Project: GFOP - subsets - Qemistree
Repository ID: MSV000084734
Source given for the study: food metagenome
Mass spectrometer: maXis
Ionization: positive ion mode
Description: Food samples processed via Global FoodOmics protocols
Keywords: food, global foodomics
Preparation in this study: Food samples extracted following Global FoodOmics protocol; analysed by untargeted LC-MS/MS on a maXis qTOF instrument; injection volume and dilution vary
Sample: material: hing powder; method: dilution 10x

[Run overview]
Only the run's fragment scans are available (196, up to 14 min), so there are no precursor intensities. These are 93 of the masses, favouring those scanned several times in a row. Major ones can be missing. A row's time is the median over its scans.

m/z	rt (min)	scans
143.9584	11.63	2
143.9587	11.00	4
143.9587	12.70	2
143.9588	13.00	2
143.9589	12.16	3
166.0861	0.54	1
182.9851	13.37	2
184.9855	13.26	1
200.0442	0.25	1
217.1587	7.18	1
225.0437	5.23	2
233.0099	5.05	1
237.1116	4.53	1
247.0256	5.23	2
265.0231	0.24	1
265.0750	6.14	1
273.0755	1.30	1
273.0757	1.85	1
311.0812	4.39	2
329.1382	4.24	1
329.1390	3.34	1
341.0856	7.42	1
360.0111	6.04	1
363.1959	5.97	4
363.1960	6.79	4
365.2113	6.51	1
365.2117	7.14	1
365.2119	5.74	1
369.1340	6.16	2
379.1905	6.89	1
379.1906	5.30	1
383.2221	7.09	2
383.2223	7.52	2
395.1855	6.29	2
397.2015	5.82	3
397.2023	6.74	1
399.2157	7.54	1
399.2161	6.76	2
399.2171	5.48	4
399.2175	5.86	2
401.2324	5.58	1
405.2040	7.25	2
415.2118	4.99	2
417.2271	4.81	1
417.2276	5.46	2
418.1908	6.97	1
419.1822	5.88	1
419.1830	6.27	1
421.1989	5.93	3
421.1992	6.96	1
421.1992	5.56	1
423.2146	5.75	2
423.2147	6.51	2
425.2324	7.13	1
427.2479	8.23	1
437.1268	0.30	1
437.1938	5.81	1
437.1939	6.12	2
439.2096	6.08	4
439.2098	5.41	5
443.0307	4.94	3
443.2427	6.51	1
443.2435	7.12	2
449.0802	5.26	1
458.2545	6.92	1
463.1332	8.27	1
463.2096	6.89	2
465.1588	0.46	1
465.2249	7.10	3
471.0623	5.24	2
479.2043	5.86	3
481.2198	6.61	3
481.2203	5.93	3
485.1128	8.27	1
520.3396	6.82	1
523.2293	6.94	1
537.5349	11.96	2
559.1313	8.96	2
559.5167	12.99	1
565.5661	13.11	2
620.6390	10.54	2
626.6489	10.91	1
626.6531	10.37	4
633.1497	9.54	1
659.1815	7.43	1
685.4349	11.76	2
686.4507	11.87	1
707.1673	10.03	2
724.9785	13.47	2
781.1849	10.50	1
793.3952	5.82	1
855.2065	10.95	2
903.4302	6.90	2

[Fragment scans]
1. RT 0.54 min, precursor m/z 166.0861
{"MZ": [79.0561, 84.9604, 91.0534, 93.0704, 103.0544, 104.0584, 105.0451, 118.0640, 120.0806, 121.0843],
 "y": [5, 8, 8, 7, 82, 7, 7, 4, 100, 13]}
Putatively Phenylalanine (C9H11NO2, [M+H]+): NC(Cc1ccccc1)C(=O)O. Class: Organic acids and derivatives / Carboxylic acids and derivatives.
Fragment ions:
  m/z 91.0534 C7H7+ benzyl/tropylium
  m/z 93.0704 C7H9+ from *Cc1ccccc1
  m/z 103.0544 C8H7+ (CH5NO2 lost)
  m/z 120.0806 C8H10N+ phenylalanine immonium

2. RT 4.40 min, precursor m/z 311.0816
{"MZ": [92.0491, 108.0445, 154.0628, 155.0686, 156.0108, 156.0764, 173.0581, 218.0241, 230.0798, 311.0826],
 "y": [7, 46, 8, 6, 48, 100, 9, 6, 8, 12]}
[M+H]+ of C12H14N4O4S, probably Sulfadimethoxine, COc1cc(NS(=O)(=O)c2ccc(N)cc2)nc(OC)n1. Class: Benzene and substituted derivatives.
Fragment ions:
  m/z 92.0491 C6H6N+ from *c1ccc(N)cc1
  m/z 108.0445 C6H6NO+
  m/z 156.0108 C6H6NO2S+ from *S(=O)(=O)c1ccc(N)cc1
  m/z 156.0764 C6H10N3O2+ from *Nc1cc(OC)nc(OC)n1
  m/z 218.0241 C6H8N3O4S+ from *S(=O)(=O)Nc1cc(OC)nc(OC)n1
  m/z 311.0826 C12H15N4O4S+ precursor
Structure candidates for C12H14N4O4S [M+H]+, most likely first:
  Sulfadimethoxine, COc1cc(NS(=O)(=O)c2ccc(N)cc2)nc(OC)n1 79%
  sulphamoprine, COc1cc(OC)nc(NS(=O)(=O)c2ccc(N)cc2)n1 9%
  Sulfadoxine, COc1ncnc(NS(=O)(=O)c2ccc(N)cc2)c1OC 5%
  not listed 7%

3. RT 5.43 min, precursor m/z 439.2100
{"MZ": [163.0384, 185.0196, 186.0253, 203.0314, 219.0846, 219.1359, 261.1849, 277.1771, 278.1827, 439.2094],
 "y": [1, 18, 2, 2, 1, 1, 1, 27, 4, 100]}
C24H32NaO6+; most likely C24H32O6 as [M+Na]+. No structure assigned.
Fragment ions:
  m/z 185.0196 C9H6NaO3+
  m/z 203.0314 C9H8NaO4+
  m/z 219.0846 C7H16NaO6+
  m/z 219.1359 C12H20NaO2+
  m/z 261.1849 C17H25O2+
  m/z 277.1771 C15H26NaO3+
  m/z 439.2094 C24H32NaO6+ precursor
Structure candidates for C24H32O6 [M+Na]+, most likely first:
  CC(=CCOc1ccc2ccc(=O)oc2c1)CC=CC(C)(O)CCC(O)C(C)(C)O 13%
  not listed 87%

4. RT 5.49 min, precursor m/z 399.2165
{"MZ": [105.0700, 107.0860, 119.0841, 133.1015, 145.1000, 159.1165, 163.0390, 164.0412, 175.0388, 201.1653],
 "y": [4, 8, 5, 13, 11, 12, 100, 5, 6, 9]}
C24H31O5+; most likely C24H30O5 as [M+H]+. No structure assigned. Class: Coumarins and derivatives.
Fragment ions:
  m/z 107.0860 C8H11+
  m/z 133.1015 C10H13+
  m/z 159.1165 C12H15+
  m/z 175.0388 C10H7O3+
Structure candidates for C24H30O5 [M+H]+, most likely first:
  Gumosin, CC1(O)C=CC2C(C)(C)C(O)CCC2(C)C1COc1ccc2ccc(=O)oc2c1 5%
  C=C(C)C(CCC(C)=CCCC(C)=CCOc1ccc2ccc(=O)oc2c1)OO 4%
  CC(=CCCC(C)=CCOc1ccc2ccc(=O)oc2c1)CC=CC(C)(C)OO 4%
  not listed 87%

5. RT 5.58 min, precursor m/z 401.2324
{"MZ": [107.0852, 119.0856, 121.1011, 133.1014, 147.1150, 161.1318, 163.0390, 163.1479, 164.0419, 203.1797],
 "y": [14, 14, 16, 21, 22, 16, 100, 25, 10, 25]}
C24H32O5, seen as [M+H]+. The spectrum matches 7-[(2,6-dihydroxy-2,5,5,8a-tetramethyl-3,4,4a,6,7,8-hexahydro-1H-naphthalen-1-yl)methoxy]chromen-2-one, CC1(O)CCC2C(C)(C)C(O)CCC2(C)C1COc1ccc2ccc(=O)oc2c1 (MSI level 2). No standard was run, so an isomer is possible. Belongs to Phenylpropanoids and polyketides / Coumarins and derivatives.
Fragment ions:
  m/z 107.0852 C8H11+
  m/z 119.0856 C9H11+
  m/z 121.1011 C9H13+
  m/z 133.1014 C10H13+
  m/z 161.1318 C12H17+
  m/z 163.1479 C12H19+
  m/z 203.1797 C15H23+

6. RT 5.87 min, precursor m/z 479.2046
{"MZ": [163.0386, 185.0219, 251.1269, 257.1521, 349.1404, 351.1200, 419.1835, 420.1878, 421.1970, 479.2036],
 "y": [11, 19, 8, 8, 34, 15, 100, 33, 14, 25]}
C26H32NaO7+; most likely C26H32O7 as [M+Na]+. No structure assigned. Class: Prenol lipids.
Fragment ions:
  m/z 185.0219 C9H6NaO3+
  m/z 349.1404 C20H22NaO4+
  m/z 351.1200 C19H20NaO5+
  m/z 419.1835 C24H28NaO5+ (C2H4O2 lost)
  m/z 421.1970 C24H30NaO5+ (C2H2O2 lost)
  m/z 479.2036 C26H32NaO7+ precursor

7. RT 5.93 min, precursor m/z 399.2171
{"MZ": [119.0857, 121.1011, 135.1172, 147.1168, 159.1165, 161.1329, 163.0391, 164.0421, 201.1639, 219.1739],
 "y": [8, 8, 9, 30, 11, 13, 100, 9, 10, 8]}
C24H31O5+; most likely C24H30O5 as [M+H]+. No structure assigned. Class: Coumarins and derivatives.
Fragment ions:
  m/z 119.0857 C9H11+
  m/z 121.1011 C9H13+
  m/z 135.1172 C10H15+
  m/z 147.1168 C11H15+
  m/z 159.1165 C12H15+
  m/z 161.1329 C12H17+
  m/z 201.1639 C15H21+
  m/z 219.1739 C15H23O+
Structure candidates for C24H30O5 [M+H]+, most likely first:
  Gumosin, CC1(O)C=CC2C(C)(C)C(O)CCC2(C)C1COc1ccc2ccc(=O)oc2c1 5%
  C=C(C)C(CCC(C)=CCCC(C)=CCOc1ccc2ccc(=O)oc2c1)OO 4%
  CC(=CCCC(C)=CCOc1ccc2ccc(=O)oc2c1)CC=CC(C)(C)OO 4%
  not listed 87%

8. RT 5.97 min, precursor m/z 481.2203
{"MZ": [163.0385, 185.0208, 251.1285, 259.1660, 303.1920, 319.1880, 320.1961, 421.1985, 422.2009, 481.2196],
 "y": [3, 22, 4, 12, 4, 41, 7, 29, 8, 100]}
C26H34NaO7+; most likely C26H34O7 as [M+Na]+. No structure assigned.
Fragment ions:
  m/z 185.0208 C9H6NaO3+
  m/z 251.1285 C14H19O4+
  m/z 259.1660 C15H24NaO2+
  m/z 303.1920 C17H28NaO3+
  m/z 319.1880 C17H28NaO4+
  m/z 421.1985 C24H30NaO5+ (C2H4O2 lost)
  m/z 481.2196 C26H34NaO7+ precursor

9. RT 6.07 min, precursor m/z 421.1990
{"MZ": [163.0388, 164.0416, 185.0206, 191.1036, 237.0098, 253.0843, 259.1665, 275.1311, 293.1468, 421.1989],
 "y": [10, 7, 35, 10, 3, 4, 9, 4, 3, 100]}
Comes out with scan 6, and the two masses fit one molecule, C26H32O7, as [M+Na]+ there and [M+H-2H2O]+ here. From this scan alone: C24H30NaO5+; most likely C24H30O5 as [M+Na]+. No structure assigned.
Fragment ions:
  m/z 185.0206 C9H6NaO3+
  m/z 191.1036 C10H16NaO2+
  m/z 259.1665 C15H24NaO2+
  m/z 421.1989 C24H30NaO5+ precursor

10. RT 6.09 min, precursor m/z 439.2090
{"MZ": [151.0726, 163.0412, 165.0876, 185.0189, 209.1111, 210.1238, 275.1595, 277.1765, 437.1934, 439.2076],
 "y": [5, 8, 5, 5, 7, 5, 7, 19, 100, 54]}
C24H32NaO6+; most likely C24H32O6 as [M+Na]+. No structure assigned.

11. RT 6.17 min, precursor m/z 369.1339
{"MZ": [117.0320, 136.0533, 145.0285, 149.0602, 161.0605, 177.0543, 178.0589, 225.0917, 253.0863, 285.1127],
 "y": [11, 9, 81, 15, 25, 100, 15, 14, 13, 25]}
Putatively curcumin (C21H20O6, [M+H]+): COc1cc(C=CC(=O)CC(=O)C=Cc2ccc(O)c(OC)c2)ccc1O The spectrum does not separate it from COc1cc(C=CC(=O)C=C(O)C=Cc2ccc(O)c(OC)c2)ccc1O. Belongs to Phenylpropanoids and polyketides / Diarylheptanoids.
Fragment ions:
  m/z 145.0285 C9H5O2+
  m/z 149.0602 C9H9O2+
  m/z 161.0605 C10H9O2+
  m/z 177.0543 C10H9O3+
  m/z 225.0917 C15H13O2+
  m/z 253.0863 C16H13O3+
  m/z 285.1127 C17H17O4+ (C4H4O2 lost)

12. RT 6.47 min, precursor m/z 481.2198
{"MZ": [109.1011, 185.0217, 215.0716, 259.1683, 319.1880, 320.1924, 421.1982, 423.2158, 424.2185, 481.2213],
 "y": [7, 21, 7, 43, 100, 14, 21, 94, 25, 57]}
C26H34NaO7+; most likely C26H34O7 as [M+Na]+. No structure assigned.
Fragment ions:
  m/z 109.1011 C8H13+
  m/z 185.0217 C9H6NaO3+
  m/z 215.0716 C13H11O3+
  m/z 319.1880 C17H28NaO4+
  m/z 421.1982 C24H30NaO5+ (C2H4O2 lost)
  m/z 481.2213 C26H34NaO7+ precursor

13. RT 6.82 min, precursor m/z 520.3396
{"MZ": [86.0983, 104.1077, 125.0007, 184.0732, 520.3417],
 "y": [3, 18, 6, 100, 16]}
Lipid: LPC 18:2 (C26H50NO7P, [M+H]+). The chain is known only by its carbons and double bonds.
Fragment ions:
  m/z 104.1077 C5H14NO+
  m/z 125.0007 C2H6O4P+
  m/z 184.0732 C5H15NO4P+
  m/z 520.3417 C26H51NO7P+ precursor

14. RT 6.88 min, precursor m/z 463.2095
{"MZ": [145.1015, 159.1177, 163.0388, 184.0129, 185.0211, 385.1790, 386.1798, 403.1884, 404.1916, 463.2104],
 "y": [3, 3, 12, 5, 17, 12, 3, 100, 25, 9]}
C26H32NaO6+; most likely C26H32O6 as [M+Na]+. No structure assigned.
Fragment ions:
  m/z 185.0211 C9H6NaO3+
  m/z 403.1884 C24H28NaO4+ (C2H4O2 lost)
  m/z 463.2104 C26H32NaO6+ precursor

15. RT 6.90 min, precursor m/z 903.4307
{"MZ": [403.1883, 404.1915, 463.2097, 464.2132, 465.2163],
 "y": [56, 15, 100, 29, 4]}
Elutes with scan 14, and together they fit one molecule, C26H32O6, as [M+Na]+ there and [2M+Na]+ here. So this ion is probably C52H64NaO12+.

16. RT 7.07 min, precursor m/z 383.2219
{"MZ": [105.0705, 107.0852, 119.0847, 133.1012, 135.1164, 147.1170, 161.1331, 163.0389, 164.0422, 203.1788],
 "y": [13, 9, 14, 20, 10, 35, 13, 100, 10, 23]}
Level 2: 7-[(6-hydroxy-5,5,8a-trimethyl-2-methylidene-3,4,4a,6,7,8-hexahydro-1H-naphthalen-1-yl)methoxy]chromen-2-one | C24H30O4 | [M+H]+ | C=C1CCC2C(C)(C)C(O)CCC2(C)C1COc1ccc2ccc(=O)oc2c1. Class: Phenylpropanoids and polyketides > Coumarins and derivatives.
Fragment ions:
  m/z 105.0705 C8H9+
  m/z 107.0852 C8H11+
  m/z 119.0847 C9H11+
  m/z 133.1012 C10H13+
  m/z 135.1164 C10H15+
  m/z 147.1170 C11H15+
  m/z 161.1331 C12H17+
  m/z 203.1788 C15H23+

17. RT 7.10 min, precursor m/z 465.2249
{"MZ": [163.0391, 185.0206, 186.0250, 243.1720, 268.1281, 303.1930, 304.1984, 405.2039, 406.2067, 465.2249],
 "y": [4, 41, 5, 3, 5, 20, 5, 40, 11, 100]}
C26H34NaO6+; most likely C26H34O6 as [M+Na]+. No structure assigned. Class: Prenol lipids.
Fragment ions:
  m/z 185.0206 C9H6NaO3+
  m/z 243.1720 C15H24NaO+
  m/z 303.1930 C17H28NaO3+
  m/z 405.2039 C24H30NaO4+ (C2H4O2 lost)
  m/z 465.2249 C26H34NaO6+ precursor

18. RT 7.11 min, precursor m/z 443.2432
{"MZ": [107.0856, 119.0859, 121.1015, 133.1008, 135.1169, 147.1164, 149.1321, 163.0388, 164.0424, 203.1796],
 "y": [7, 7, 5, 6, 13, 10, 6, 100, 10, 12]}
Elutes with scan 17, and together they fit one molecule, C26H34O6, as [M+Na]+ there and [M+H]+ here. [M+H]+, C26H34O6, CC(=O)OC1CCC2(C)C(COc3ccc4ccc(=O)oc4c3)C(C)(O)CCC2C1(C)C, 3-O-Acetylepisamarcandin [level 2]. Belongs to Phenylpropanoids and polyketides / Coumarins and derivatives.
Fragment ions:
  m/z 107.0856 C8H11+
  m/z 119.0859 C9H11+
  m/z 121.1015 C9H13+
  m/z 133.1008 C10H13+
  m/z 135.1169 C10H15+
  m/z 147.1164 C11H15+
  m/z 203.1796 C15H23+

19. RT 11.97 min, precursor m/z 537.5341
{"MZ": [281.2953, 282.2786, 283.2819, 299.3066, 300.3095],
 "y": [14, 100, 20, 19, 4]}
[M+H]+ of C34H68N2O2; a weak lead is N-[2-(hexadecanoylamino)ethyl]hexadecanamide, CCCCCCCCCCCCCCCC(=O)NCCNC(=O)CCCCCCCCCCCCCCC or something close to it. Class: Fatty Acyls.
Fragment ions:
  m/z 281.2953 C18H37N2+
  m/z 282.2786 C18H36NO+
  m/z 299.3066 C18H39N2O+

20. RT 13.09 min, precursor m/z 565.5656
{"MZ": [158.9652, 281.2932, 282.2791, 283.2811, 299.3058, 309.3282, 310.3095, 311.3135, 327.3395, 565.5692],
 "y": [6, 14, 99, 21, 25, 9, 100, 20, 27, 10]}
Likely N-[2-(hexadecanoylamino)ethyl]octadecanamide, CCCCCCCCCCCCCCCCCC(=O)NCCNC(=O)CCCCCCCCCCCCCCC or a close isomer (C36H72N2O2, [M+H]+). Class: Fatty Acyls. A better scan would help confirm this.
Fragment ions:
  m/z 282.2791 C18H36NO+
  m/z 299.3058 C18H39N2O+
  m/z 309.3282 C20H41N2+
  m/z 310.3095 C20H40NO+
  m/z 565.5692 C36H73N2O2+ precursor

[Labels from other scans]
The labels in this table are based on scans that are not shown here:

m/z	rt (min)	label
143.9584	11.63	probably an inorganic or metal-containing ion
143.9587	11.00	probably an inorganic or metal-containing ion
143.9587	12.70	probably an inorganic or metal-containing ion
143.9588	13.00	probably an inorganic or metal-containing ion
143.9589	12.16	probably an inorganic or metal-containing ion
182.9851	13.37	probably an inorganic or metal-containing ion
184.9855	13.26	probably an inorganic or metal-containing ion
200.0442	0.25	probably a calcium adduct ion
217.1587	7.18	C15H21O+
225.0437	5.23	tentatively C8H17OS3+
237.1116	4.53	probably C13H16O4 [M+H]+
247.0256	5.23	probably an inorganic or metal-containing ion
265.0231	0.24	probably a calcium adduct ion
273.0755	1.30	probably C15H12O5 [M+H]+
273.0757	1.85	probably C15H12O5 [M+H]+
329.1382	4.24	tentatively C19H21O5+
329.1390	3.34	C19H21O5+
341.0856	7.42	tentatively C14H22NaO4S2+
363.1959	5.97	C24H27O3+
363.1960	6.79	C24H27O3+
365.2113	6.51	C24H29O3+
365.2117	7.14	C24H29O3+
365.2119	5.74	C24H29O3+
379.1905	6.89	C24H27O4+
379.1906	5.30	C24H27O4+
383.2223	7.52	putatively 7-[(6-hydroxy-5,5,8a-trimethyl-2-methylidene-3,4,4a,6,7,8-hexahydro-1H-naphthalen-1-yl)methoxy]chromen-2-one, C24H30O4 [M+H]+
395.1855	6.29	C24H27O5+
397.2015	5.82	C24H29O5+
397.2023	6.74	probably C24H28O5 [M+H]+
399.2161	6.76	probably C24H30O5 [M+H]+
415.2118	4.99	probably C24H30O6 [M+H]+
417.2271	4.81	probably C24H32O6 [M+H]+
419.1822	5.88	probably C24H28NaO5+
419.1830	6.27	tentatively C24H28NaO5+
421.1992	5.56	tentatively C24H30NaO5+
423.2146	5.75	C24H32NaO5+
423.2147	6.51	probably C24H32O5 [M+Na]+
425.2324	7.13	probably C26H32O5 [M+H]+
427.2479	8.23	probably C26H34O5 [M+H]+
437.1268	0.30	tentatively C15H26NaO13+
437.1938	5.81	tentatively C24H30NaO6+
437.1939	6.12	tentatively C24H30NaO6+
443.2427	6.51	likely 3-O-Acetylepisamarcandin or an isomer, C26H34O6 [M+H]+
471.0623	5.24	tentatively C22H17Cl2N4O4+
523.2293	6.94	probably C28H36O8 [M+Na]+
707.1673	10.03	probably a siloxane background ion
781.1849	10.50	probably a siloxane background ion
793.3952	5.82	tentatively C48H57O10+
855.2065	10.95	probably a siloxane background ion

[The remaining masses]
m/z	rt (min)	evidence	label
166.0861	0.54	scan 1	putatively Phenylalanine, C9H11NO2 [M+H]+
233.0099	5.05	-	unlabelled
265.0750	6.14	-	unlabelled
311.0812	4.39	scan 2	likely Sulfadimethoxine, C12H14N4O4S [M+H]+, often an added standard
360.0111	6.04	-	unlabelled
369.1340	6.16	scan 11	putatively curcumin or an isomer, C21H20O6 [M+H]+
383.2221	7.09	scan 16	putatively 7-[(6-hydroxy-5,5,8a-trimethyl-2-methylidene-3,4,4a,6,7,8-hexahydro-1H-naphthalen-1-yl)methoxy]chromen-2-one, C24H30O4 [M+H]+
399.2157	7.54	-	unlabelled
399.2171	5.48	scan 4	probably C24H30O5 [M+H]+
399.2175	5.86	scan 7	probably C24H30O5 [M+H]+
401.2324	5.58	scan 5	putatively 7-[(2,6-dihydroxy-2,5,5,8a-tetramethyl-3,4,4a,6,7,8-hexahydro-1H-naphthalen-1-yl)methoxy]chromen-2-one, C24H32O5 [M+H]+
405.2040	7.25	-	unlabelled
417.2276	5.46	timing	probably [M+H]+ of the molecule that gives 439.2098 (C24H32O6)
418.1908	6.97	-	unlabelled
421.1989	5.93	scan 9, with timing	probably [M+Na]+ of the molecule that gives 399.2175 (C24H30O5)
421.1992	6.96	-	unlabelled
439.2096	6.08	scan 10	probably C24H32O6 [M+Na]+
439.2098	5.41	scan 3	probably C24H32O6 [M+Na]+
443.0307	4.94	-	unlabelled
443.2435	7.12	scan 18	putatively 3-O-Acetylepisamarcandin, C26H34O6 [M+H]+
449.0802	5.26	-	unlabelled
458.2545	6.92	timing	probably [M+NH4]+ of the molecule that gives 463.2096 (C26H32O6)
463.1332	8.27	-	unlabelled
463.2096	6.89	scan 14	probably C26H32O6 [M+Na]+
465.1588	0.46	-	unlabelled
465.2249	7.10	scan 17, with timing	probably [M+Na]+ of the molecule that gives 443.2435 (putatively 3-O-Acetylepisamarcandin)
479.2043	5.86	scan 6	probably C26H32O7 [M+Na]+
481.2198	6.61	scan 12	probably C26H34O7 [M+Na]+
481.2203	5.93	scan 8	probably C26H34O7 [M+Na]+
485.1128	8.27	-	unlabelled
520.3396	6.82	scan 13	LPC 18:2, C26H50NO7P [M+H]+
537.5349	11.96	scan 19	tentatively N-[2-(hexadecanoylamino)ethyl]hexadecanamide or an isomer, C34H68N2O2 [M+H]+, usually a lab contaminant
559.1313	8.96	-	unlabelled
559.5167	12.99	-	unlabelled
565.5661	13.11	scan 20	likely N-[2-(hexadecanoylamino)ethyl]octadecanamide or an isomer, C36H72N2O2 [M+H]+, usually a lab contaminant
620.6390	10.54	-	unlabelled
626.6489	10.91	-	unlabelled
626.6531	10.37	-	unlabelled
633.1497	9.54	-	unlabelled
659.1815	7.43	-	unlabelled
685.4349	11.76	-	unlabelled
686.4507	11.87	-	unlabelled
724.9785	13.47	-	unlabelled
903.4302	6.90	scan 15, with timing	probably [2M+Na]+ of the molecule that gives 463.2096 (C26H32O6)

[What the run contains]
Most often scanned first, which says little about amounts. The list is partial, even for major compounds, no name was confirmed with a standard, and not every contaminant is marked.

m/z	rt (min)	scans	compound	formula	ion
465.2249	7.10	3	putatively 3-O-Acetylepisamarcandin	C26H34O6	probably [M+Na]+
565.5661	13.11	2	likely N-[2-(hexadecanoylamino)ethyl]octadecanamide or an isomer, usually a lab contaminant	C36H72N2O2	[M+H]+
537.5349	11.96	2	tentatively N-[2-(hexadecanoylamino)ethyl]hexadecanamide or an isomer, usually a lab contaminant	C34H68N2O2	[M+H]+
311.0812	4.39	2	likely Sulfadimethoxine, often an added standard	C12H14N4O4S	[M+H]+
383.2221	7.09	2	putatively 7-[(6-hydroxy-5,5,8a-trimethyl-2-methylidene-3,4,4a,6,7,8-hexahydro-1H-naphthalen-1-yl)methoxy]chromen-2-one	C24H30O4	[M+H]+
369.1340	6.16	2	putatively curcumin or an isomer	C21H20O6	[M+H]+
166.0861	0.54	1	putatively Phenylalanine	C9H11NO2	[M+H]+
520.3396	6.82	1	LPC 18:2	C26H50NO7P	[M+H]+
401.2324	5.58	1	putatively 7-[(2,6-dihydroxy-2,5,5,8a-tetramethyl-3,4,4a,6,7,8-hexahydro-1H-naphthalen-1-yl)methoxy]chromen-2-one	C24H32O5	[M+H]+